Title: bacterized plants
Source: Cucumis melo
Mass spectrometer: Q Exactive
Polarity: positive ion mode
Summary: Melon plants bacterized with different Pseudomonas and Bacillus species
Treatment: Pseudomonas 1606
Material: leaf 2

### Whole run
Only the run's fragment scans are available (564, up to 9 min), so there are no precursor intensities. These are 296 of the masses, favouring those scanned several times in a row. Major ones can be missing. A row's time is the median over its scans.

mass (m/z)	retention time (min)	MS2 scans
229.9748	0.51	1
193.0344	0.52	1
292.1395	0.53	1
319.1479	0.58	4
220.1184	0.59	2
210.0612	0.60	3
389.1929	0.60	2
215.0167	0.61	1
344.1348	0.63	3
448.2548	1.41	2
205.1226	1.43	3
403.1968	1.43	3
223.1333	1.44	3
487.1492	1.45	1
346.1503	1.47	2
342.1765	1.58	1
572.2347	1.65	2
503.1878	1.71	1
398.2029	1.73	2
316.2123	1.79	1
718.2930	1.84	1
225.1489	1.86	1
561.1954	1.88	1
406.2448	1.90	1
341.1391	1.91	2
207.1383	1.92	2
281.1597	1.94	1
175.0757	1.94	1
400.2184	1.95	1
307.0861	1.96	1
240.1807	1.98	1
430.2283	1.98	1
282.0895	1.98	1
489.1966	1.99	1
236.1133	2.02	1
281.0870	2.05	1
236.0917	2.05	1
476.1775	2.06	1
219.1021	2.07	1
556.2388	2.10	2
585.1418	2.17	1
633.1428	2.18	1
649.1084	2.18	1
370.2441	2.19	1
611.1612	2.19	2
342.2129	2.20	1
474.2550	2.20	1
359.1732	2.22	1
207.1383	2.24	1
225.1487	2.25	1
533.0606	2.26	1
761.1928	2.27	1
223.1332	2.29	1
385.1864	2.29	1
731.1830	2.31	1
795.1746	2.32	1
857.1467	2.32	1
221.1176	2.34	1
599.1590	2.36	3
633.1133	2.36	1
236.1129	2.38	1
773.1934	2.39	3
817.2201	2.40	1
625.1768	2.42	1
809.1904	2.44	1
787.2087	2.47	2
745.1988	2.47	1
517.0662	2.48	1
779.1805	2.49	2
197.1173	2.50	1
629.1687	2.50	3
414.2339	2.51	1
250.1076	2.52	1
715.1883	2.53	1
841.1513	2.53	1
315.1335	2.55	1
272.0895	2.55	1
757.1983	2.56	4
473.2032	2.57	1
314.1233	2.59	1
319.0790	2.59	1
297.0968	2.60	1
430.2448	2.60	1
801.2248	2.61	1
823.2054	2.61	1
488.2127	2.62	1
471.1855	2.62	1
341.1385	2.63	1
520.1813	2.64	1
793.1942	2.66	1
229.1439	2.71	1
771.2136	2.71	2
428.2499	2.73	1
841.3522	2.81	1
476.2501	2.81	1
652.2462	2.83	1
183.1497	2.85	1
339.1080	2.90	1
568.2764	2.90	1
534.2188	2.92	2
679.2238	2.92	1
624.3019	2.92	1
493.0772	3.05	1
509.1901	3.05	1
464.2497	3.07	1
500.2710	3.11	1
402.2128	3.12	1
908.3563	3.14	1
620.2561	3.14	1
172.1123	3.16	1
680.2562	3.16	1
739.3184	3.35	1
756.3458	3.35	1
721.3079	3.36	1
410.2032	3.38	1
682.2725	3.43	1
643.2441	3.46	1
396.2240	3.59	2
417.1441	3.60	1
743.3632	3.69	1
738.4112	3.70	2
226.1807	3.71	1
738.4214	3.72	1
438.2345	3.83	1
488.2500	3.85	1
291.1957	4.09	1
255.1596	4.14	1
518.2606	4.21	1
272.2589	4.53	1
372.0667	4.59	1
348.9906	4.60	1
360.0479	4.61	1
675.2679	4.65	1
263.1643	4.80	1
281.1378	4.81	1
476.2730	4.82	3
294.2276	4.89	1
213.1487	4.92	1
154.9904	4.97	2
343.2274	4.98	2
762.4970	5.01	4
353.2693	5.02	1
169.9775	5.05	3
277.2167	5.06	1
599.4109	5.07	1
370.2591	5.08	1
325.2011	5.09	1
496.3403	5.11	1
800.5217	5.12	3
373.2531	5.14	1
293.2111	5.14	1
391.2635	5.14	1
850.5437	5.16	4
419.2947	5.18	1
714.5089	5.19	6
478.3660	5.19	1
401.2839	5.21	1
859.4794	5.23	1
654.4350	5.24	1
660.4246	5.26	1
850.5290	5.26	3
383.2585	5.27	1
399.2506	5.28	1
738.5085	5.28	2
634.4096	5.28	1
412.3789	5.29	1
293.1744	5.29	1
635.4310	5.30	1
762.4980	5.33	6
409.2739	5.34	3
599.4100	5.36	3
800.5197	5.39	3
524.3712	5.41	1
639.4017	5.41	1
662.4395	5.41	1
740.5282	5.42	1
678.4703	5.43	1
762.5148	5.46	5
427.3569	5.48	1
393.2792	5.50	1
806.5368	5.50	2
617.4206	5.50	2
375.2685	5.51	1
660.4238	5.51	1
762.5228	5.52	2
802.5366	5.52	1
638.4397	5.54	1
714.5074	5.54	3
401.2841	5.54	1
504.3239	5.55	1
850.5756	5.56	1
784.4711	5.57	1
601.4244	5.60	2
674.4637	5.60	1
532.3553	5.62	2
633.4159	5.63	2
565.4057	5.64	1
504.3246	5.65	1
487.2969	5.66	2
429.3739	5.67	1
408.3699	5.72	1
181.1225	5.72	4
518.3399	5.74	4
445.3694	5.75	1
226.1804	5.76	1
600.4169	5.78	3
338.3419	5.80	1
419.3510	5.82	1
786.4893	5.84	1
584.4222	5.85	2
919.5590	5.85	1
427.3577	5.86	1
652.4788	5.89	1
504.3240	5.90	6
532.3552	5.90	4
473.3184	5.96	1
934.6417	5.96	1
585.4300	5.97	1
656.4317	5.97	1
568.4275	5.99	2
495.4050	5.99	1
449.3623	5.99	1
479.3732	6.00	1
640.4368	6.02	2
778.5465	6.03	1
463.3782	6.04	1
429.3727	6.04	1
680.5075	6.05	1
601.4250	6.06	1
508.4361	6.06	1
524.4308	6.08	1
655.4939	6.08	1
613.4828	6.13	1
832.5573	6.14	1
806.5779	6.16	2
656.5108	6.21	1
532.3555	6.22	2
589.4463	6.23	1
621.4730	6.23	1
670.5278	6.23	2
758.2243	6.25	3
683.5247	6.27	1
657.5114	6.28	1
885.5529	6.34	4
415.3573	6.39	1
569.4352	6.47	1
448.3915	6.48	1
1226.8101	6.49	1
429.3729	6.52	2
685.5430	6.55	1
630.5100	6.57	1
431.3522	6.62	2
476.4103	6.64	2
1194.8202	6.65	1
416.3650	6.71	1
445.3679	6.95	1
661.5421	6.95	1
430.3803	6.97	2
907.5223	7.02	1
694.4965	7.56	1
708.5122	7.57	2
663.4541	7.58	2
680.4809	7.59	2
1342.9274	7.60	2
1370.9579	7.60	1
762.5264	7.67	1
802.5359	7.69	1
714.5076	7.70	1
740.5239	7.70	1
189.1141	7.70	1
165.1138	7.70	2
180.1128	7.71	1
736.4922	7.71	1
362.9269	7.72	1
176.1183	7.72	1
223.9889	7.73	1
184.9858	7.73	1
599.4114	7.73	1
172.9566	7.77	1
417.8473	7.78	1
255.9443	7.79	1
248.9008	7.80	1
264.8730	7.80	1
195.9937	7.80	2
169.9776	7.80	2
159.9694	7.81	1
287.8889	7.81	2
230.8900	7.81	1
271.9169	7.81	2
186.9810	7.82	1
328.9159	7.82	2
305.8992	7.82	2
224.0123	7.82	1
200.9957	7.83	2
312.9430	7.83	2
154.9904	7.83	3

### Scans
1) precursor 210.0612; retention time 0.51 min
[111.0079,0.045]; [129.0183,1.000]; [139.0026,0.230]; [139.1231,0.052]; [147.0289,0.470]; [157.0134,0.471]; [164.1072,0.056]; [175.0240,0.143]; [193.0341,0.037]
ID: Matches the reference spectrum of Citric acid. Formula C6H8O7, ion [M+NH4]+, structure O=C(O)CC(O)(CC(=O)O)C(=O)O.
Assigned peaks: 111.0079 = C5H3O3+; 129.0183 = C5H5O4+; 147.0289 = C5H7O5+ (loss of CH5NO2); 157.0134 = C6H5O5+ (loss of 2 H2O + NH3); 175.0240 = C6H7O6+ (loss of H2O + NH3); 193.0341 = C6H9O7+ (loss of NH3)

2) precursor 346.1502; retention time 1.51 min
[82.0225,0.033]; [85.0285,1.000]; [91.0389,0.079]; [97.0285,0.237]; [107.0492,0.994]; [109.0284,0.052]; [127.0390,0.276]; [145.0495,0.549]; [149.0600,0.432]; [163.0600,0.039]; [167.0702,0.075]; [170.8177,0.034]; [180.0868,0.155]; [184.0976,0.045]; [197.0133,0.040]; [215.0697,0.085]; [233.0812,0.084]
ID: Tentatively O=C(O)CCc1ccc(OC2OC(CO)C(O)C(O)C2O)cc1 or a related isomer (C15H20O8, [M+NH4]+).
Assigned peaks: 85.0285 = C4H5O2+; 91.0389 = C3H7O3+; 97.0285 = C5H5O2+; 107.0492 = C7H7O+; 109.0284 = C6H5O2+; 127.0390 = C6H7O3+; 145.0495 = C6H9O4+; 149.0600 = C9H9O2+; 167.0702 = C9H11O3+; 180.0868 = C6H14NO5+; 184.0976 = C9H14NO3+; 215.0697 = C13H11O3+; 233.0812 = C13H13O4+

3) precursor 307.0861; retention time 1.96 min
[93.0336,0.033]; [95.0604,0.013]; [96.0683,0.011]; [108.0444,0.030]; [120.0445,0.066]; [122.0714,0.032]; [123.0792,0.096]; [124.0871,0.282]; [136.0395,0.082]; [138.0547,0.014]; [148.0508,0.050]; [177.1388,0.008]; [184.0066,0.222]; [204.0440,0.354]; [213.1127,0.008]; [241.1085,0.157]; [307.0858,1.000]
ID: Likely Cc1cc(C)nc(NS(=O)(=O)c2ccc(NC=O)cc2)n1 (C13H14N4O3S, [M+H]+).
Possible structures for C13H14N4O3S [M+H]+ (probability): Cc1cc(C)nc(NS(=O)(=O)c2ccc(NC=O)cc2)n1, p=0.73; not listed, p=0.27
Assigned peaks: 93.0336 = C6H5O+; 108.0444 = C6H6NO+; 120.0445 = C7H6NO+ (piece *c1ccc(NC=O)cc1); 122.0714 = C6H8N3+ (piece *Nc1nc(C)cc(C)n1); 123.0792 = C6H9N3+•; 124.0871 = C6H10N3+ (piece *Nc1nc(C)cc(C)n1); 136.0395 = C7H6NO2+; 148.0508 = C7H6N3O+; 184.0066 = C7H6NO3S+ (piece *S(=O)(=O)c1ccc(NC=O)cc1); 204.0440 = C6H10N3O3S+; 241.1085 = C13H13N4O+ (loss of H2O2S); 307.0858 = C13H15N4O3S+ (precursor)

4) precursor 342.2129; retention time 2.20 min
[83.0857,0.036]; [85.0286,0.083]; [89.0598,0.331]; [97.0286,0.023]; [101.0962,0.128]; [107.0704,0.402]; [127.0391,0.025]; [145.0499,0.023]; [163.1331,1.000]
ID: [M+NH4]+ of C14H28O8; probably CCCCOCCOCCOC1OC(CO)C(O)C(O)C1O or a near isomer.
Assigned peaks: 85.0286 = C4H5O2+; 89.0598 = C4H9O2+; 101.0962 = C6H13O+; 107.0704 = C4H11O3+; 163.1331 = C8H19O3+

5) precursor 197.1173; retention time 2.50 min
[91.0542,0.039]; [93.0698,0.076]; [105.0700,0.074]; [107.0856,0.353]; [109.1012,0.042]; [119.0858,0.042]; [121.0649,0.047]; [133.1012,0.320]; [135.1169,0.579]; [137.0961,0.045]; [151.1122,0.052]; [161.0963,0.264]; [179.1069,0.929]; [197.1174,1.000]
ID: Neutral formula C11H16O3 ([M+H]+); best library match Loliolide, SMILES CC1(C)CC(O)CC2(C)OC(=O)C=C12.
Assigned peaks: 91.0542 = C7H7+; 93.0698 = C7H9+; 105.0700 = C8H9+ (loss of C3H8O3); 107.0856 = C8H11+ (loss of C3H6O3); 109.1012 = C8H13+ (loss of C3H4O3); 119.0858 = C9H11+ (loss of C2H6O3); 121.0649 = C8H9O+ (loss of C3H8O2); 133.1012 = C10H13+ (loss of CH2O2 + H2O); 135.1169 = C10H15+ (loss of CH2O3); 137.0961 = C9H13O+ (loss of C2H4O2); 151.1122 = C10H15O+ (loss of CH2O2); 161.0963 = C11H13O+ (loss of 2 H2O); 179.1069 = C11H15O2+ (loss of H2O); 197.1174 = C11H17O3+ (precursor)

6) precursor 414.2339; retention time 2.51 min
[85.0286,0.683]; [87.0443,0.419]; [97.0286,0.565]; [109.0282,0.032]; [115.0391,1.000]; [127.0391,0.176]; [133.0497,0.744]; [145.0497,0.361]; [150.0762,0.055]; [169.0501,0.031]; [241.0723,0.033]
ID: Tentatively hexyl 6-O-pentopyranosylhexopyranoside, CCCCCCOC1OC(COC2OCC(O)C(O)C2O)C(O)C(O)C1O or a related isomer (C17H32O10, [M+NH4]+). Likely class: Fatty Acyls.
Assigned peaks: 85.0286 = C4H5O2+; 87.0443 = C4H7O2+; 97.0286 = C5H5O2+; 115.0391 = C5H7O3+; 127.0391 = C6H7O3+; 133.0497 = C5H9O4+; 145.0497 = C6H9O4+; 150.0762 = C5H12NO4+

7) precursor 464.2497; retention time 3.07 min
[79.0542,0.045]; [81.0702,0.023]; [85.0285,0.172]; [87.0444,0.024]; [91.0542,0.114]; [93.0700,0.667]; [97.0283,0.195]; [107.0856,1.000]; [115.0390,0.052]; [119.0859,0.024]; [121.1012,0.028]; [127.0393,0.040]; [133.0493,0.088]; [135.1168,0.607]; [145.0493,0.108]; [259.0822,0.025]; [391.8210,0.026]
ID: [M+NH4]+ of C21H34O10; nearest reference CC1(C)C2CC=C(COC3OC(COC4OCC(O)(CO)C4O)C(O)C(O)C3O)C1C2, or a close isomer.
Assigned peaks: 79.0542 = C6H7+; 85.0285 = C4H5O2+; 87.0444 = C4H7O2+; 91.0542 = C7H7+; 93.0700 = C7H9+; 97.0283 = C5H5O2+; 107.0856 = C8H11+; 115.0390 = C5H7O3+; 119.0859 = C9H11+; 127.0393 = C6H7O3+; 133.0493 = C5H9O4+; 135.1168 = C10H15+; 145.0493 = C6H9O4+; 259.0822 = C11H15O7+

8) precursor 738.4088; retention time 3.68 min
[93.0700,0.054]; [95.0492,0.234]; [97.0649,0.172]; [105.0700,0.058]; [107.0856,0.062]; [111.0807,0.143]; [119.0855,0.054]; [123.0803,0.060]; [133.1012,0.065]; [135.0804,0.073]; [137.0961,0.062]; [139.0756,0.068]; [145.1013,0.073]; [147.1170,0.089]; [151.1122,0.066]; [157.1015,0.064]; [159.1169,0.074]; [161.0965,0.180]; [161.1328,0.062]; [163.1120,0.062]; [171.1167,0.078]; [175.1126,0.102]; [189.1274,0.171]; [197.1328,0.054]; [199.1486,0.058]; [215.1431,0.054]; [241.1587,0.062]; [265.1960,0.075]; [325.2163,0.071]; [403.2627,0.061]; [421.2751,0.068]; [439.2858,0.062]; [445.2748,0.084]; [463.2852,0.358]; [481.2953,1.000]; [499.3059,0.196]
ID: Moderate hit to Cucurbitacin B 2-O-beta-D-glucoside, CC(=O)OC(C)(C)C=CC(=O)C(C)(O)C1C(O)CC2(C)C3CC=C4C(CC(OC5OC(CO)C(O)C(O)C5O)C(=O)C4(C)C)C3(C)C(=O)CC12C; C38H56O13 as [M+NH4]+. The formula is firmer than the structure.
Assigned peaks: 95.0492 = C6H7O+; 97.0649 = C6H9O+; 107.0856 = C8H11+; 111.0807 = C7H11O+; 119.0855 = C9H11+; 123.0803 = C8H11O+; 133.1012 = C10H13+; 135.0804 = C9H11O+; 137.0961 = C9H13O+; 139.0756 = C8H11O2+; 145.1013 = C11H13+; 147.1170 = C11H15+; 151.1122 = C10H15O+; 157.1015 = C12H13+; 159.1169 = C12H15+; 161.0965 = C11H13O+; 161.1328 = C12H17+; 163.1120 = C11H15O+; 171.1167 = C13H15+; 175.1126 = C12H15O+; 189.1274 = C13H17O+; 199.1486 = C15H19+; 215.1431 = C15H19O+; 241.1587 = C17H21O+; 265.1960 = C20H25+; 325.2163 = C22H29O2+; 403.2627 = C28H35O2+; 421.2751 = C28H37O3+; 481.2953 = C30H41O5+

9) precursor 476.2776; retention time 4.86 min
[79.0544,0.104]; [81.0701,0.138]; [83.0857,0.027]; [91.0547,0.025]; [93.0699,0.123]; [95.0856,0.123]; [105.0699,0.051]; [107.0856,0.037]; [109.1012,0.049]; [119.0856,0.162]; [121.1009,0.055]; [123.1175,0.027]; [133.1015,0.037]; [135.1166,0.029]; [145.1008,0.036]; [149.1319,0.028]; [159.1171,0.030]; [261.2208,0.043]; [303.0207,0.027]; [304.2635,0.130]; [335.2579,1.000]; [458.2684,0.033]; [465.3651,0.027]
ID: Level 3: LPE 18:3 | C23H42NO7P | [M+H]+.
Assigned peaks: 79.0544 = C6H7+; 81.0701 = C6H9+; 93.0699 = C7H9+; 95.0856 = C7H11+; 105.0699 = C8H9+; 109.1012 = C8H13+; 119.0856 = C9H11+; 121.1009 = C9H13+; 261.2208 = C18H29O+; 304.2635 = C20H34NO+; 335.2579 = C21H35O3+

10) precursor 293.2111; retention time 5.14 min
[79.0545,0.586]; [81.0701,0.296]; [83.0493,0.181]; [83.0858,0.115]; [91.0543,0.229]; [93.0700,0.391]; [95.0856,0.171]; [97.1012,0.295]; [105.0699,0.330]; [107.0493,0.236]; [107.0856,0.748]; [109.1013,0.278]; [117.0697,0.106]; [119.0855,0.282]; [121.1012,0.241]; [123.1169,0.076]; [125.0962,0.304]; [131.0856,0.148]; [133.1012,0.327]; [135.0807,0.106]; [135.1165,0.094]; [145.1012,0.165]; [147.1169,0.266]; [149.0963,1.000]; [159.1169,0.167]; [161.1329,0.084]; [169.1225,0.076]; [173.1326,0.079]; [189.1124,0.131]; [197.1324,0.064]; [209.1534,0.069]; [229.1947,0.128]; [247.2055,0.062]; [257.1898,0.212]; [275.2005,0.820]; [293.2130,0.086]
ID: Tentatively the lipid FA 18:4;O (C18H28O3, [M+H]+).
Assigned peaks: 79.0545 = C6H7+; 81.0701 = C6H9+; 83.0493 = C5H7O+; 83.0858 = C6H11+; 91.0543 = C7H7+; 93.0700 = C7H9+; 95.0856 = C7H11+; 97.1012 = C7H13+; 105.0699 = C8H9+; 107.0493 = C7H7O+; 107.0856 = C8H11+; 109.1013 = C8H13+; 117.0697 = C9H9+; 119.0855 = C9H11+; 121.1012 = C9H13+; 123.1169 = C9H15+; 125.0962 = C8H13O+; 131.0856 = C10H11+; 133.1012 = C10H13+; 135.0807 = C9H11O+; 135.1165 = C10H15+; 145.1012 = C11H13+; 147.1169 = C11H15+; 149.0963 = C10H13O+; 159.1169 = C12H15+; 161.1329 = C12H17+; 169.1225 = C10H17O2+; 173.1326 = C13H17+; 197.1324 = C15H17+; 209.1534 = C13H21O2+ (loss of C5H8O); 229.1947 = C17H25+ (loss of CH2O2 + H2O); 247.2055 = C17H27O+ (loss of CH2O2); 257.1898 = C18H25O+ (loss of 2 H2O); 275.2005 = C18H27O2+ (loss of H2O); 293.2130 = C18H29O3+ (precursor)

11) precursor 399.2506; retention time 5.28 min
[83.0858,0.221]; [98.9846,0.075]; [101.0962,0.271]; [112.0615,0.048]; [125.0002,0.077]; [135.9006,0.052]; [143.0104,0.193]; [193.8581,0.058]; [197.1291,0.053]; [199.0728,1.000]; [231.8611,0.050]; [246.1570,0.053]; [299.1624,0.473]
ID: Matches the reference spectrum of Tri(butoxyethyl)phosphate. Formula C18H39O7P, ion [M+H]+, structure CCCCOCCOP(=O)(OCCOCCCC)OCCOCCCC.
Assigned peaks: 83.0858 = C6H11+; 98.9846 = H4O4P+; 101.0962 = C6H13O+ (piece *CCOCCCC); 125.0002 = C2H6O4P+; 143.0104 = C2H8O5P+; 199.0728 = C6H16O5P+; 299.1624 = C12H28O6P+ (piece *OP(=O)(OCCOCCCC)OCCOCCCC)

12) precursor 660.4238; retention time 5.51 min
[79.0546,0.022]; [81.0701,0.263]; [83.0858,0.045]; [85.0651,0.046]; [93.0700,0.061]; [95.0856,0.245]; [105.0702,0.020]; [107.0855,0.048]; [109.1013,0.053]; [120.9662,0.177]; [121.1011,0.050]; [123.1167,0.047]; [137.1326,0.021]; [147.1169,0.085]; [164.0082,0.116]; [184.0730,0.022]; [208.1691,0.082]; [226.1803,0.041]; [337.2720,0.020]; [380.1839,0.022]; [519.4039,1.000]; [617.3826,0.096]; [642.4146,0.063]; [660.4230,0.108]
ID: Tentatively the lipid PE 27:0;O (C32H64NO9P, [M+Na]+). This ion alone may not settle the call.
Assigned peaks: 81.0701 = C6H9+; 83.0858 = C6H11+; 85.0651 = C5H9O+; 93.0700 = C7H9+; 95.0856 = C7H11+; 107.0855 = C8H11+; 109.1013 = C8H13+; 121.1011 = C9H13+; 123.1167 = C9H15+; 147.1169 = C11H15+; 164.0082 = C2H8NNaO4P+; 208.1691 = C13H22NO+; 226.1803 = C13H24NO2+; 519.4039 = C30H56NaO5+; 660.4230 = C32H64NNaO9P+ (precursor)

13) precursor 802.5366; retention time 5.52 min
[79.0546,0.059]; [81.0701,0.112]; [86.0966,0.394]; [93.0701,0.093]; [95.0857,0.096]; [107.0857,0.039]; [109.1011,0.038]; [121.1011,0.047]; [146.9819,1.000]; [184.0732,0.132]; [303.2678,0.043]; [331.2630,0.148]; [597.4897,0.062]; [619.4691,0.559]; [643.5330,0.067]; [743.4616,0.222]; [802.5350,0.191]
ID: [M+Na]+ of PC 36:5, C44H78NO8P.
Assigned peaks: 79.0546 = C6H7+; 81.0701 = C6H9+; 86.0966 = C5H12N+; 93.0701 = C7H9+; 95.0857 = C7H11+; 121.1011 = C9H13+; 146.9819 = C2H5NaO4P+; 303.2678 = C21H35O+; 331.2630 = C22H35O2+; 597.4897 = C39H65O4+; 743.4616 = C41H69NaO8P+ (loss of C3H9N); 802.5350 = C44H78NNaO8P+ (precursor)

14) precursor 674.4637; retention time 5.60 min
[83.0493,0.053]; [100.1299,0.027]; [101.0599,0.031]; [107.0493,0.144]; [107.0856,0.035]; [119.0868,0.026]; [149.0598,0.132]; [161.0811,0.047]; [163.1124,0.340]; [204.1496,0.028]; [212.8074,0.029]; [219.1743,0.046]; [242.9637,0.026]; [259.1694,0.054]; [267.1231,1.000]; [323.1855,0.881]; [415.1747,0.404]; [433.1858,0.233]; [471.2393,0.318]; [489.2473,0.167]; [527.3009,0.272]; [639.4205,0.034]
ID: Likely CC(C)(C)c1cc(CCC(=O)OCC(CO)(CO)COC(=O)CCc2cc(C(C)(C)C)c(O)c(C(C)(C)C)c2)cc(C(C)(C)C)c1O (C39H60O8, [M+NH4]+). Likely class: Benzene and substituted derivatives.
Possible structures for C39H60O8 [M+NH4]+ (probability): CC(C)(C)c1cc(CCC(=O)OCC(CO)(CO)COC(=O)CCc2cc(C(C)(C)C)c(O)c(C(C)(C)C)c2)cc(C(C)(C)C)c1O, p=0.77; not listed, p=0.23
Assigned peaks: 83.0493 = C5H7O+; 107.0493 = C7H7O+ hydroxybenzyl; 149.0598 = C9H9O2+; 161.0811 = C7H13O4+; 163.1124 = C11H15O+; 219.1743 = C15H23O+ (piece *Cc1cc(C(C)(C)C)c(O)c(C(C)(C)C)c1); 259.1694 = C17H23O2+; 267.1231 = C14H19O5+; 323.1855 = C18H27O5+; 433.1858 = C23H29O8+; 489.2473 = C27H37O8+

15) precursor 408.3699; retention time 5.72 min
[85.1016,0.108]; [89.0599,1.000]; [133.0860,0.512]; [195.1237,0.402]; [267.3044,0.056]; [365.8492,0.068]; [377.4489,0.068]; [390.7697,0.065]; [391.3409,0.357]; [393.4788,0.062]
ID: Tentatively 2-[2-[2-(2-tetradecoxyethoxy)ethoxy]ethoxy]ethanol, CCCCCCCCCCCCCCOCCOCCOCCOCCO or a related isomer (C22H46O5, [M+NH4]+).
Assigned peaks: 85.1016 = C6H13+; 195.1237 = C8H19O5+; 267.3044 = C19H39+; 391.3409 = C22H47O5+ (loss of NH3)

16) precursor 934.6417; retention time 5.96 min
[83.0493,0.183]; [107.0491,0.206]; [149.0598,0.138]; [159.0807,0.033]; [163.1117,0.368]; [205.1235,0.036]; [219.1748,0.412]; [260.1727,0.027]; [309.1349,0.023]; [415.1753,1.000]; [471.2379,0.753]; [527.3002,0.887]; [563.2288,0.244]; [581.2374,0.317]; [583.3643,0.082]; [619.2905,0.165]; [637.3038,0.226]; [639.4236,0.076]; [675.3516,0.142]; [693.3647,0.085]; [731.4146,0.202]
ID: Likely CC(C)(C)c1cc(CCC(=O)OCC(CO)(COC(=O)CCc2cc(C(C)(C)C)c(O)c(C(C)(C)C)c2)COC(=O)CCc2cc(C(C)(C)C)c(O)c(C(C)(C)C)c2)cc(C(C)(C)C)c1O (C56H84O10, [M+NH4]+).
Possible structures for C56H84O10 [M+NH4]+ (probability): CC(C)(C)c1cc(CCC(=O)OCC(CO)(COC(=O)CCc2cc(C(C)(C)C)c(O)c(C(C)(C)C)c2)COC(=O)CCc2cc(C(C)(C)C)c(O)c(C(C)(C)C)c2)cc(C(C)(C)C)c1O, p=0.74; not listed, p=0.26
Assigned peaks: 83.0493 = C5H7O+; 107.0491 = C7H7O+ hydroxybenzyl; 149.0598 = C9H9O2+; 163.1117 = C11H15O+; 219.1748 = C15H23O+ (piece *Cc1cc(C(C)(C)C)c(O)c(C(C)(C)C)c1); 415.1753 = C23H27O7+; 471.2379 = C27H35O7+; 527.3002 = C31H43O7+; 581.2374 = C32H37O10+; 583.3643 = C35H51O7+; 637.3038 = C36H45O10+; 639.4236 = C39H59O7+; 693.3647 = C40H53O10+

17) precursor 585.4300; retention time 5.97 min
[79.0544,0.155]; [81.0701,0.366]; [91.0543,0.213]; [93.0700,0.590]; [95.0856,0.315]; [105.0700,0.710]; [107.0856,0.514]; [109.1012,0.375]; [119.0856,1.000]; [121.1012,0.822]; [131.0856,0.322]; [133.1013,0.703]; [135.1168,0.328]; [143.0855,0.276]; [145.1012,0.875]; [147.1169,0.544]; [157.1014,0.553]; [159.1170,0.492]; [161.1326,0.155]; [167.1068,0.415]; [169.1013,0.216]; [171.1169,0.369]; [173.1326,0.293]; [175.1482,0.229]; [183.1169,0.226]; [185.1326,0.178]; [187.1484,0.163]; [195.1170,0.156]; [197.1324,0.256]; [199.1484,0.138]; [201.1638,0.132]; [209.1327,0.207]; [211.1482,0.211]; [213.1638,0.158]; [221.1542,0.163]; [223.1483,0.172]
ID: [M+H]+ of C40H56O3. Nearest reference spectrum Antheraxanthin, CC(C=CC=C(C)C=CC1=C(C)CC(O)CC1(C)C)=CC=CC=C(C)C=CC=C(C)C=CC12OC1(C)CC(O)CC2(C)C; the fit is partial, so an isomer is as likely.
Assigned peaks: 93.0700 = C7H9+; 95.0856 = C7H11+; 105.0700 = C8H9+; 107.0856 = C8H11+; 109.1012 = C8H13+; 119.0856 = C9H11+; 121.1012 = C9H13+; 131.0856 = C10H11+; 133.1013 = C10H13+; 135.1168 = C10H15+; 143.0855 = C11H11+; 145.1012 = C11H13+; 147.1169 = C11H15+; 157.1014 = C12H13+; 159.1170 = C12H15+; 161.1326 = C12H17+; 169.1013 = C13H13+; 171.1169 = C13H15+; 173.1326 = C13H17+; 175.1482 = C13H19+; 183.1169 = C14H15+; 185.1326 = C14H17+; 187.1484 = C14H19+; 195.1170 = C15H15+; 197.1324 = C15H17+; 199.1484 = C15H19+; 201.1638 = C15H21+; 209.1327 = C16H17+; 211.1482 = C16H19+; 221.1542 = C14H21O2+; 223.1483 = C17H19+

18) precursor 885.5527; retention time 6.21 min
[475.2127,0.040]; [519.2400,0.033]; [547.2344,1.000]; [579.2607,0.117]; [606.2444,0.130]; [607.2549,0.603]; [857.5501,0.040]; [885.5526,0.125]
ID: Tentatively Pheophytin-b, C=Cc1c(C)c2cc3nc(c4c5[nH]c(cc6nc(cc1[nH]2)C(C=O)=C6CC)c(C)c5C(=O)C4C(=O)OC)C(CCC(=O)OCC=C(C)CCCC(C)CCCC(C)CCCC(C)C)C3C or a related isomer (C55H72N4O6, [M+H]+).
Assigned peaks: 547.2344 = C33H31N4O4+; 579.2607 = C34H35N4O5+; 607.2549 = C35H35N4O6+; 885.5526 = C55H73N4O6+ (precursor)

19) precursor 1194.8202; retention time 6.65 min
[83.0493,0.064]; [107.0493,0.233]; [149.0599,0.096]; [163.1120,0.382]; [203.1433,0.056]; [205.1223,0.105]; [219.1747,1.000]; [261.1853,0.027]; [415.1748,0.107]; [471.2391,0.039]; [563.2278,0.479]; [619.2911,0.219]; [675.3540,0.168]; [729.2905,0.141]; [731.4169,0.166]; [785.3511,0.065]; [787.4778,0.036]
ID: Likely Antioxidant 1010, CC(C)(C)c1cc(CCC(=O)OCC(COC(=O)CCc2cc(C(C)(C)C)c(O)c(C(C)(C)C)c2)(COC(=O)CCc2cc(C(C)(C)C)c(O)c(C(C)(C)C)c2)COC(=O)CCc2cc(C(C)(C)C)c(O)c(C(C)(C)C)c2)cc(C(C)(C)C)c1O (C73H108O12, [M+NH4]+).
Possible structures for C73H108O12 [M+NH4]+ (probability): Antioxidant 1010, CC(C)(C)c1cc(CCC(=O)OCC(COC(=O)CCc2cc(C(C)(C)C)c(O)c(C(C)(C)C)c2)(COC(=O)CCc2cc(C(C)(C)C)c(O)c(C(C)(C)C)c2)COC(=O)CCc2cc(C(C)(C)C)c(O)c(C(C)(C)C)c2)cc(C(C)(C)C)c1O, p=0.85; not listed, p=0.15
Assigned peaks: 83.0493 = C5H7O+; 107.0493 = C7H7O+ hydroxybenzyl; 149.0599 = C9H9O2+; 163.1120 = C11H15O+; 203.1433 = C14H19O+; 205.1223 = C13H17O2+; 219.1747 = C15H23O+ (piece *Cc1cc(C(C)(C)C)c(O)c(C(C)(C)C)c1); 415.1748 = C23H27O7+; 675.3540 = C40H51O9+; 729.2905 = C41H45O12+; 731.4169 = C44H59O9+; 785.3511 = C45H53O12+

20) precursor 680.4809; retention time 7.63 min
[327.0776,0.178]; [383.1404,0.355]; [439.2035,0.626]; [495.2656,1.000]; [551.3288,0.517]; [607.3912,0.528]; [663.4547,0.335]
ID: Likely Tris(2,4-di-tert-butylphenyl)phosphate, CC(C)(C)c1ccc(OP(=O)(Oc2ccc(C(C)(C)C)cc2C(C)(C)C)Oc2ccc(C(C)(C)C)cc2C(C)(C)C)c(C(C)(C)C)c1 (C42H63O4P, [M+NH4]+).
Possible structures for C42H63O4P [M+NH4]+ (probability): Tris(2,4-di-tert-butylphenyl)phosphate, CC(C)(C)c1ccc(OP(=O)(Oc2ccc(C(C)(C)C)cc2C(C)(C)C)Oc2ccc(C(C)(C)C)cc2C(C)(C)C)c(C(C)(C)C)c1, p=0.84; not listed, p=0.16
Assigned peaks: 327.0776 = C18H16O4P+; 383.1404 = C22H24O4P+; 439.2035 = C26H32O4P+; 495.2656 = C30H40O4P+; 551.3288 = C34H48O4P+; 607.3912 = C38H56O4P+ (loss of C4H11N); 663.4547 = C42H64O4P+ (loss of NH3)

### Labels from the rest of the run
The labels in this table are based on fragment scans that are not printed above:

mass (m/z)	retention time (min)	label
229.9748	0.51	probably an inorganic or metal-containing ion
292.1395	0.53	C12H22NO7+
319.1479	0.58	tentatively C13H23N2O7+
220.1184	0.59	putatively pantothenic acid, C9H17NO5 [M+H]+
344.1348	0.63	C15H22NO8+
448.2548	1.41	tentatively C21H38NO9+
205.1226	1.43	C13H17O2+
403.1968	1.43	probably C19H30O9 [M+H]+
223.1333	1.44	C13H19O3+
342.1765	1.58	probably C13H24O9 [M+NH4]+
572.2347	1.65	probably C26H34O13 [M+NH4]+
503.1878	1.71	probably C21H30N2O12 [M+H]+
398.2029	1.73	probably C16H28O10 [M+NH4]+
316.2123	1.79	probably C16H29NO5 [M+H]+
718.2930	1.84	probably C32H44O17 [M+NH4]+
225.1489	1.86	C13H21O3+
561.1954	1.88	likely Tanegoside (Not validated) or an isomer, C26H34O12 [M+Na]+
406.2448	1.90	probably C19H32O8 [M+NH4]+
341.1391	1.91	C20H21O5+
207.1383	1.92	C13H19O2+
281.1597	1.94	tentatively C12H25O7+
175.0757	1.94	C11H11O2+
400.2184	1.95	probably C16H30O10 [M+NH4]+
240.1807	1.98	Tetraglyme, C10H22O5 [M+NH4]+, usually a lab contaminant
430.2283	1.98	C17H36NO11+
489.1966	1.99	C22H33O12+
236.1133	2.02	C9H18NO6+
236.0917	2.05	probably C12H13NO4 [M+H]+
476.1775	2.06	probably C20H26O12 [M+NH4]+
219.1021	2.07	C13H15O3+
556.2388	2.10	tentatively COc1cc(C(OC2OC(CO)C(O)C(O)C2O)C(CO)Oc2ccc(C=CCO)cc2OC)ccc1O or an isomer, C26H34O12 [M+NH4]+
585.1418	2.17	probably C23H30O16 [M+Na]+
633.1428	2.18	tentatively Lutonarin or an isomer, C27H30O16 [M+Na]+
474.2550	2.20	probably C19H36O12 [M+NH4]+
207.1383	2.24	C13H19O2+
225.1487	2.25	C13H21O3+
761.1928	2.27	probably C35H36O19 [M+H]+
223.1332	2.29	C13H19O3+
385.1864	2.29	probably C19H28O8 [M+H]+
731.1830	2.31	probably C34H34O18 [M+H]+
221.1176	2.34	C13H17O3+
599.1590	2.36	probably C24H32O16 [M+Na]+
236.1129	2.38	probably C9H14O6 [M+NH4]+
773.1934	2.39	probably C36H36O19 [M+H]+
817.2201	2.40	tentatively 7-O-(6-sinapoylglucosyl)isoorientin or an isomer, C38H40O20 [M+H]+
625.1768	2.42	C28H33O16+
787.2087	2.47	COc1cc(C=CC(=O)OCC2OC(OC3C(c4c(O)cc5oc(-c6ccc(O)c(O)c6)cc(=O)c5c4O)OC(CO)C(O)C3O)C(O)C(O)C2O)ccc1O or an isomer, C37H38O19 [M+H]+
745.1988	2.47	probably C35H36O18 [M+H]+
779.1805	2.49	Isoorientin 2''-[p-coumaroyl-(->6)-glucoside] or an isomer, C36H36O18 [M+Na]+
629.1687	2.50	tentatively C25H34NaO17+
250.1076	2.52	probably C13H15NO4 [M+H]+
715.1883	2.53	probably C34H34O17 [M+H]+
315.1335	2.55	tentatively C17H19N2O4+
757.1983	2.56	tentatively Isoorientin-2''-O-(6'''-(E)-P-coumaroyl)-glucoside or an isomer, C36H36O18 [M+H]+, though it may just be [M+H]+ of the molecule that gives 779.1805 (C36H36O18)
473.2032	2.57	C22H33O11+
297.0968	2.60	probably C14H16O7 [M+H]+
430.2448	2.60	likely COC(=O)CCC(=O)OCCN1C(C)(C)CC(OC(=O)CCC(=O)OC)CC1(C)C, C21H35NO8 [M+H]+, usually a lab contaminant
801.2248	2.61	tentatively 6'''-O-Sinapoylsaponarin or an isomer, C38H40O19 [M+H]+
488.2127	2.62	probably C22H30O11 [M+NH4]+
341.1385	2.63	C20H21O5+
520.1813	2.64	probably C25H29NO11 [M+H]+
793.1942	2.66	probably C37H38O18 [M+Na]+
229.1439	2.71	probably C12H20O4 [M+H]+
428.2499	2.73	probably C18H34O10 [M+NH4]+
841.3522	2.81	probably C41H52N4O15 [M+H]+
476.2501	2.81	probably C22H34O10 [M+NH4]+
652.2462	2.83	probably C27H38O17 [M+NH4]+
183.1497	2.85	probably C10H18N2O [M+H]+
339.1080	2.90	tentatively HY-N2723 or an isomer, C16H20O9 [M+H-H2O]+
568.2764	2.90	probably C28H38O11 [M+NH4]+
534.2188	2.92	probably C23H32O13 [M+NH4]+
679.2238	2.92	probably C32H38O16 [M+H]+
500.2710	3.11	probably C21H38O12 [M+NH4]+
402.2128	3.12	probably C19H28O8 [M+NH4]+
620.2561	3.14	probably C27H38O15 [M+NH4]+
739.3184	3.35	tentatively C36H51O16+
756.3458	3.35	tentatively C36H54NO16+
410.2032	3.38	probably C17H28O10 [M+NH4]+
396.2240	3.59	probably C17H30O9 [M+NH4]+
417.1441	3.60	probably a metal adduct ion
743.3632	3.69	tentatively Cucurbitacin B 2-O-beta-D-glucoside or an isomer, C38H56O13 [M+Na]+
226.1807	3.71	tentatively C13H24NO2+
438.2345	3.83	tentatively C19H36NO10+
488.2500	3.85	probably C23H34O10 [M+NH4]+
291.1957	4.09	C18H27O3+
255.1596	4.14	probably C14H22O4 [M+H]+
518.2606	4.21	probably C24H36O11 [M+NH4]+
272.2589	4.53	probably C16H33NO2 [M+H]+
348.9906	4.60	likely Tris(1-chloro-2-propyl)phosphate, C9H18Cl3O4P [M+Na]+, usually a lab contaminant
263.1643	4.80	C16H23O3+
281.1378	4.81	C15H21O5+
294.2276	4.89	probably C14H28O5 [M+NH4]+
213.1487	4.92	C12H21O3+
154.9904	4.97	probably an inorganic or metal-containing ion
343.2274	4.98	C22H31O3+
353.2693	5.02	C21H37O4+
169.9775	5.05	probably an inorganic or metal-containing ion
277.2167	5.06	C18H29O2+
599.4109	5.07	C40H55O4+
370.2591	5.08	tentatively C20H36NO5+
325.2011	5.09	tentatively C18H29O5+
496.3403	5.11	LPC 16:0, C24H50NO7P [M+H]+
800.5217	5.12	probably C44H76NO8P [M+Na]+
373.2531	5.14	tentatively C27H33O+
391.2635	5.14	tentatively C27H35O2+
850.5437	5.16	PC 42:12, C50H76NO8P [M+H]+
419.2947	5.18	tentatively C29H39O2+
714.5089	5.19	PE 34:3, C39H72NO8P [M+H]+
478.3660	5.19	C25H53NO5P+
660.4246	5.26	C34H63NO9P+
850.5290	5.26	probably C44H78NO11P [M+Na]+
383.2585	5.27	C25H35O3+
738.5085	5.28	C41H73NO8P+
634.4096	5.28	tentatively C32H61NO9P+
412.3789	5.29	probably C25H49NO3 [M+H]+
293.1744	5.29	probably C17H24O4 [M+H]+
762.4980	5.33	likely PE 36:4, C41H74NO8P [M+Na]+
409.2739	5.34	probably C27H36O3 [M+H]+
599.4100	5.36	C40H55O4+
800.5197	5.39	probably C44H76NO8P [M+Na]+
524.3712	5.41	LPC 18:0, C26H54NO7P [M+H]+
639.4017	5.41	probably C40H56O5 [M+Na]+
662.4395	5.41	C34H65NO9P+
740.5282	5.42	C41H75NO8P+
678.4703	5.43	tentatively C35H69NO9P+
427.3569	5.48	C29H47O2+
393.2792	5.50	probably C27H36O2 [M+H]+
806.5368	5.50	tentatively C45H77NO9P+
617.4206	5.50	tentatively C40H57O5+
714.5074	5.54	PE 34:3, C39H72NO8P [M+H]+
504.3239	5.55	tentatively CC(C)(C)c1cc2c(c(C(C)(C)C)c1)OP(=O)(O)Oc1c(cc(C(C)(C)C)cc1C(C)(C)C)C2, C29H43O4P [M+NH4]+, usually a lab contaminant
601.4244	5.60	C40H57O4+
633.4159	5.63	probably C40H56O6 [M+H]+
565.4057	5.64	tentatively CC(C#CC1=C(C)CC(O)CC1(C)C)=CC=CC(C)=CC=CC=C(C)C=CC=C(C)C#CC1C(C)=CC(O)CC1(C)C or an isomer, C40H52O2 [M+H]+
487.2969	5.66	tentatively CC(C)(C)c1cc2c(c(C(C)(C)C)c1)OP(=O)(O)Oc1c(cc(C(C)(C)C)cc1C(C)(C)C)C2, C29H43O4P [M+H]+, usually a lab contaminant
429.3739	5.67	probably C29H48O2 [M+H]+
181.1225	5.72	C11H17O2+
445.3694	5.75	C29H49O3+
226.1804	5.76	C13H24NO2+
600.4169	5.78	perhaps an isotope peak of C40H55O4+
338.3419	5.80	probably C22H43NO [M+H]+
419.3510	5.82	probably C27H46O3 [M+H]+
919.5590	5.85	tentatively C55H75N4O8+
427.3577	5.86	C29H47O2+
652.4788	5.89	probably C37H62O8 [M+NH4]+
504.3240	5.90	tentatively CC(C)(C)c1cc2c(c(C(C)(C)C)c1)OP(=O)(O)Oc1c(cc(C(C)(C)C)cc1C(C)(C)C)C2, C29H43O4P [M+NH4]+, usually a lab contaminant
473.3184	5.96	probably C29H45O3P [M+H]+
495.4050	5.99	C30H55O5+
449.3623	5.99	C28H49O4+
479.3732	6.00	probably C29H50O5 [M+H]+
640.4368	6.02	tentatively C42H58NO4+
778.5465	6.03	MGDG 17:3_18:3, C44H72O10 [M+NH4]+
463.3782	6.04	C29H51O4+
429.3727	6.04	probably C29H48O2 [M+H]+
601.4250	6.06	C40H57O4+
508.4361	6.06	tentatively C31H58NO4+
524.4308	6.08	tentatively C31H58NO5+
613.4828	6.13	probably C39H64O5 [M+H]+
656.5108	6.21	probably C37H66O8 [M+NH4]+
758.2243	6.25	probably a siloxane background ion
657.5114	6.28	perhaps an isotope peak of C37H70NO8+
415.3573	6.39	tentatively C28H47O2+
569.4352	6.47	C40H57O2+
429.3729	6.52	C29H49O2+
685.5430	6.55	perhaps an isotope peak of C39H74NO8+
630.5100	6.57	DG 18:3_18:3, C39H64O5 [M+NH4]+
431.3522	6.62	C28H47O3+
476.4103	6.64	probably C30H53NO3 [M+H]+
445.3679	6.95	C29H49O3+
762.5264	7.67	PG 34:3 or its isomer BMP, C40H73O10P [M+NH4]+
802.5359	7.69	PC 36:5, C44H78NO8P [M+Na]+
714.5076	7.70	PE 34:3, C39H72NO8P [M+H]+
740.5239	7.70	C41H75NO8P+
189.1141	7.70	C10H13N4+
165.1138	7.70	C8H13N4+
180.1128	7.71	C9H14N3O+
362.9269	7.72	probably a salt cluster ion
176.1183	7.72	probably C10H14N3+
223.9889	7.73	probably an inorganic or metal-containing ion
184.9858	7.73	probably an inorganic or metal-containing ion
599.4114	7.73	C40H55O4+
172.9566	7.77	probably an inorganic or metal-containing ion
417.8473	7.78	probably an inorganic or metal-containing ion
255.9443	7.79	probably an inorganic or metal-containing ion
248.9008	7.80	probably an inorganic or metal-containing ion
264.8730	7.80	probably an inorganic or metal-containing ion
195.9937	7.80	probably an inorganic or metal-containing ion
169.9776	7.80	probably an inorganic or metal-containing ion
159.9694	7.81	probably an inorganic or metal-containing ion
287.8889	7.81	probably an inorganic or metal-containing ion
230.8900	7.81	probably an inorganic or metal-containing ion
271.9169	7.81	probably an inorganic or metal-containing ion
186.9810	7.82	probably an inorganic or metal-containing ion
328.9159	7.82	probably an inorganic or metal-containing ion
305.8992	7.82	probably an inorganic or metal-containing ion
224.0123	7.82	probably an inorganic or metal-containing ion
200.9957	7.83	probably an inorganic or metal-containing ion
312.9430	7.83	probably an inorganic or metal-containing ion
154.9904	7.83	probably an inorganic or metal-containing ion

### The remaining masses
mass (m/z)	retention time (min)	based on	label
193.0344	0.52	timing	probably [M+H]+ of the molecule that gives 210.0612 (putatively Citric acid)
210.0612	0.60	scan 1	putatively Citric acid, C6H8O7 [M+NH4]+
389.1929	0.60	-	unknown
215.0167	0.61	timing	probably [M+Na]+ of the molecule that gives 210.0612 (putatively Citric acid)
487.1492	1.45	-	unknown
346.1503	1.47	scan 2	tentatively O=C(O)CCc1ccc(OC2OC(CO)C(O)C(O)C2O)cc1 or an isomer, C15H20O8 [M+NH4]+
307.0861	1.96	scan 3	likely Cc1cc(C)nc(NS(=O)(=O)c2ccc(NC=O)cc2)n1, C13H14N4O3S [M+H]+
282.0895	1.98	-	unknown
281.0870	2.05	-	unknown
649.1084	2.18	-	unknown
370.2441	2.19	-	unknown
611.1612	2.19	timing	probably [M+H]+ of the molecule that gives 633.1428 (tentatively Lutonarin or an isomer)
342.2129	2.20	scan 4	likely CCCCOCCOCCOC1OC(CO)C(O)C(O)C1O or an isomer, C14H28O8 [M+NH4]+, usually a lab contaminant
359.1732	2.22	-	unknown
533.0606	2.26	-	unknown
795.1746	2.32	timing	probably [M+Na]+ of the molecule that gives 773.1934 (C36H36O19)
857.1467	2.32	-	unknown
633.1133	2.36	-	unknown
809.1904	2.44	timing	probably [M+Na]+ of the molecule that gives 787.2087 (C37H38O19)
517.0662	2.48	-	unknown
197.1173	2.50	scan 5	putatively Loliolide, C11H16O3 [M+H]+
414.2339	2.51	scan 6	tentatively hexyl 6-O-pentopyranosylhexopyranoside or an isomer, C17H32O10 [M+NH4]+
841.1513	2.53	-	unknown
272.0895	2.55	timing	probably [M+Na]+ of the molecule that gives 250.1076 (C13H15NO4)
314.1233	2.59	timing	probably [M+NH4]+ of the molecule that gives 297.0968 (C14H16O7)
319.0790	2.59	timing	probably [M+Na]+ of the molecule that gives 297.0968 (C14H16O7)
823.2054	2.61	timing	probably [M+Na]+ of the molecule that gives 801.2248 (tentatively 6'''-O-Sinapoylsaponarin or an isomer)
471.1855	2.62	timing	probably [M+H]+ of the molecule that gives 488.2127 (C22H30O11)
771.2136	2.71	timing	probably [M+H]+ of the molecule that gives 793.1942 (C37H38O18)
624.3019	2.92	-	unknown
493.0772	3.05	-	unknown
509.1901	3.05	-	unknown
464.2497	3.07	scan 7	tentatively CC1(C)C2CC=C(COC3OC(COC4OCC(O)(CO)C4O)C(O)C(O)C3O)C1C2 or an isomer, C21H34O10 [M+NH4]+
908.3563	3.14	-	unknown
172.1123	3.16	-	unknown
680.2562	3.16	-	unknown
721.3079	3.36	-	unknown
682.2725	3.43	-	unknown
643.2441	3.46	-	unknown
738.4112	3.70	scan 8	tentatively Cucurbitacin B 2-O-beta-D-glucoside or an isomer, C38H56O13 [M+NH4]+
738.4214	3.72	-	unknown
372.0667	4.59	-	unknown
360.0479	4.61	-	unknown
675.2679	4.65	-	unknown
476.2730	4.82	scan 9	LPE 18:3, C23H42NO7P [M+H]+
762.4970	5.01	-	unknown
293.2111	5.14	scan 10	tentatively FA 18:4;O, C18H28O3 [M+H]+
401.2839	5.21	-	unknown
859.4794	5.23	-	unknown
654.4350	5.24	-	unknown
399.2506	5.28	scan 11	putatively Tri(butoxyethyl)phosphate, C18H39O7P [M+H]+, usually a lab contaminant
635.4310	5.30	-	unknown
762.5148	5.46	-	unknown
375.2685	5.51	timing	probably [M+H-H2O]+ of the molecule that gives 393.2792 (C27H36O2)
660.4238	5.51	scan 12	tentatively PE 27:0;O, C32H64NO9P [M+Na]+
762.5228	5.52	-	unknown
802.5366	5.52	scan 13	PC 36:5, C44H78NO8P [M+Na]+
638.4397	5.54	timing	probably [M+H]+ of the molecule that gives 660.4238 (tentatively PE 27:0;O)
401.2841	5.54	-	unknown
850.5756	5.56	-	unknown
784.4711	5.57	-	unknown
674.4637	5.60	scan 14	likely CC(C)(C)c1cc(CCC(=O)OCC(CO)(CO)COC(=O)CCc2cc(C(C)(C)C)c(O)c(C(C)(C)C)c2)cc(C(C)(C)C)c1O, C39H60O8 [M+NH4]+, usually a lab contaminant
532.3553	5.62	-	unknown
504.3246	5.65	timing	probably [M+NH4]+ of the molecule that gives 487.2969 (C29H43O4P), usually a lab contaminant
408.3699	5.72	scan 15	tentatively 2-[2-[2-(2-tetradecoxyethoxy)ethoxy]ethoxy]ethanol or an isomer, C22H46O5 [M+NH4]+, usually a lab contaminant
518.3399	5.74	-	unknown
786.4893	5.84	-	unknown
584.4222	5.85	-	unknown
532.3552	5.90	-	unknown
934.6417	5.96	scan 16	likely CC(C)(C)c1cc(CCC(=O)OCC(CO)(COC(=O)CCc2cc(C(C)(C)C)c(O)c(C(C)(C)C)c2)COC(=O)CCc2cc(C(C)(C)C)c(O)c(C(C)(C)C)c2)cc(C(C)(C)C)c1O, C56H84O10 [M+NH4]+, usually a lab contaminant
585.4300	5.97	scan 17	tentatively Antheraxanthin or an isomer, C40H56O3 [M+H]+
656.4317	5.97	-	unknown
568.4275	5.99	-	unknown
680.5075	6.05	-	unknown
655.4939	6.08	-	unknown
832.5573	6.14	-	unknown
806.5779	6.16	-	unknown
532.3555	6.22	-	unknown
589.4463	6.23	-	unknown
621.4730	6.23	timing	probably [M+H-H2O]+ of the molecule that gives 656.5108 (C37H66O8)
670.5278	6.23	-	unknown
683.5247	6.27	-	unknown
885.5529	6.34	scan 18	tentatively Pheophytin-b or an isomer, C55H72N4O6 [M+H]+
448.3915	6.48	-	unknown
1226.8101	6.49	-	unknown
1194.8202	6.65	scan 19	likely Antioxidant 1010, C73H108O12 [M+NH4]+, usually a lab contaminant
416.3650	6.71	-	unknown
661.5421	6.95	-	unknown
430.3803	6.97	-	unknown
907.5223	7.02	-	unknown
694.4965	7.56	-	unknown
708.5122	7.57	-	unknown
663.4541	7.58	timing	probably [M+H]+ of the molecule that gives 680.4809 (likely Tris(2,4-di-tert-butylphenyl)phosphate), usually a lab contaminant
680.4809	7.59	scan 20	likely Tris(2,4-di-tert-butylphenyl)phosphate, C42H63O4P [M+NH4]+, usually a lab contaminant
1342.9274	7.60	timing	probably [2M+NH4]+ of the molecule that gives 680.4809 (likely Tris(2,4-di-tert-butylphenyl)phosphate), usually a lab contaminant
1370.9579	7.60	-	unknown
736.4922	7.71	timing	probably [M+Na]+ of the molecule that gives 714.5076 (PE 34:3)

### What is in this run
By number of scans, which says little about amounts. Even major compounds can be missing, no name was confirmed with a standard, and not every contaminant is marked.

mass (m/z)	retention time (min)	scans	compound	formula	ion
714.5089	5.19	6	PE 34:3	C39H72NO8P	[M+H]+
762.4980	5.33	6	likely PE 36:4	C41H74NO8P	[M+Na]+
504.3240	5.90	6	tentatively CC(C)(C)c1cc2c(c(C(C)(C)C)c1)OP(=O)(O)Oc1c(cc(C(C)(C)C)cc1C(C)(C)C)C2, usually a lab contaminant	C29H43O4P	[M+NH4]+
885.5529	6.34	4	tentatively Pheophytin-b or an isomer	C55H72N4O6	[M+H]+
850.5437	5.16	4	PC 42:12	C50H76NO8P	[M+H]+
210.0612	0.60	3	putatively Citric acid	C6H8O7	[M+NH4]+
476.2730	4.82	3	LPE 18:3	C23H42NO7P	[M+H]+
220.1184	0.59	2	putatively pantothenic acid	C9H17NO5	[M+H]+
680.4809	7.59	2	likely Tris(2,4-di-tert-butylphenyl)phosphate, usually a lab contaminant	C42H63O4P	[M+NH4]+
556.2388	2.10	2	tentatively COc1cc(C(OC2OC(CO)C(O)C(O)C2O)C(CO)Oc2ccc(C=CCO)cc2OC)ccc1O or an isomer	C26H34O12	[M+NH4]+
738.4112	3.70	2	tentatively Cucurbitacin B 2-O-beta-D-glucoside or an isomer	C38H56O13	[M+NH4]+
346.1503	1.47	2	tentatively O=C(O)CCc1ccc(OC2OC(CO)C(O)C(O)C2O)cc1 or an isomer	C15H20O8	[M+NH4]+
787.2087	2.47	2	COc1cc(C=CC(=O)OCC2OC(OC3C(c4c(O)cc5oc(-c6ccc(O)c(O)c6)cc(=O)c5c4O)OC(CO)C(O)C3O)C(O)C(O)C2O)ccc1O or an isomer	C37H38O19	[M+H]+
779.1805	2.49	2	Isoorientin 2''-[p-coumaroyl-(->6)-glucoside] or an isomer	C36H36O18	[M+Na]+
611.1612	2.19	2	tentatively Lutonarin or an isomer	C27H30O16	probably [M+H]+
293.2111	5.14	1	tentatively FA 18:4;O	C18H28O3	[M+H]+
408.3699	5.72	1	tentatively 2-[2-[2-(2-tetradecoxyethoxy)ethoxy]ethoxy]ethanol or an isomer, usually a lab contaminant	C22H46O5	[M+NH4]+
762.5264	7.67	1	PG 34:3 or its isomer BMP	C40H73O10P	[M+NH4]+
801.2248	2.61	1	tentatively 6'''-O-Sinapoylsaponarin or an isomer	C38H40O19	[M+H]+
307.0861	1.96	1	likely Cc1cc(C)nc(NS(=O)(=O)c2ccc(NC=O)cc2)n1	C13H14N4O3S	[M+H]+
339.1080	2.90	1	tentatively HY-N2723 or an isomer	C16H20O9	[M+H-H2O]+
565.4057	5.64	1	tentatively CC(C#CC1=C(C)CC(O)CC1(C)C)=CC=CC(C)=CC=CC=C(C)C=CC=C(C)C#CC1C(C)=CC(O)CC1(C)C or an isomer	C40H52O2	[M+H]+
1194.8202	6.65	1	likely Antioxidant 1010, usually a lab contaminant	C73H108O12	[M+NH4]+
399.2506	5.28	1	putatively Tri(butoxyethyl)phosphate, usually a lab contaminant	C18H39O7P	[M+H]+
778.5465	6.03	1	MGDG 17:3_18:3	C44H72O10	[M+NH4]+
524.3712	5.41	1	LPC 18:0	C26H54NO7P	[M+H]+
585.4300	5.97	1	tentatively Antheraxanthin or an isomer	C40H56O3	[M+H]+
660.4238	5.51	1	tentatively PE 27:0;O	C32H64NO9P	[M+Na]+
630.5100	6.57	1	DG 18:3_18:3	C39H64O5	[M+NH4]+
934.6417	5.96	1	likely CC(C)(C)c1cc(CCC(=O)OCC(CO)(COC(=O)CCc2cc(C(C)(C)C)c(O)c(C(C)(C)C)c2)COC(=O)CCc2cc(C(C)(C)C)c(O)c(C(C)(C)C)c2)cc(C(C)(C)C)c1O, usually a lab contaminant	C56H84O10	[M+NH4]+
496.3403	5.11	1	LPC 16:0	C24H50NO7P	[M+H]+
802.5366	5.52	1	PC 36:5	C44H78NO8P	[M+Na]+
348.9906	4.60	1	likely Tris(1-chloro-2-propyl)phosphate, usually a lab contaminant	C9H18Cl3O4P	[M+Na]+
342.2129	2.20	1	likely CCCCOCCOCCOC1OC(CO)C(O)C(O)C1O or an isomer, usually a lab contaminant	C14H28O8	[M+NH4]+
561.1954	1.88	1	likely Tanegoside (Not validated) or an isomer	C26H34O12	[M+Na]+
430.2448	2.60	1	likely COC(=O)CCC(=O)OCCN1C(C)(C)CC(OC(=O)CCC(=O)OC)CC1(C)C, usually a lab contaminant	C21H35NO8	[M+H]+
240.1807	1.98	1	Tetraglyme, usually a lab contaminant	C10H22O5	[M+NH4]+
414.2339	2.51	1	tentatively hexyl 6-O-pentopyranosylhexopyranoside or an isomer	C17H32O10	[M+NH4]+
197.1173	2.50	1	putatively Loliolide	C11H16O3	[M+H]+
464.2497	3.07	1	tentatively CC1(C)C2CC=C(COC3OC(COC4OCC(O)(CO)C4O)C(O)C(O)C3O)C1C2 or an isomer	C21H34O10	[M+NH4]+
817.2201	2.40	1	tentatively 7-O-(6-sinapoylglucosyl)isoorientin or an isomer	C38H40O20	[M+H]+
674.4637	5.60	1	likely CC(C)(C)c1cc(CCC(=O)OCC(CO)(CO)COC(=O)CCc2cc(C(C)(C)C)c(O)c(C(C)(C)C)c2)cc(C(C)(C)C)c1O, usually a lab contaminant	C39H60O8	[M+NH4]+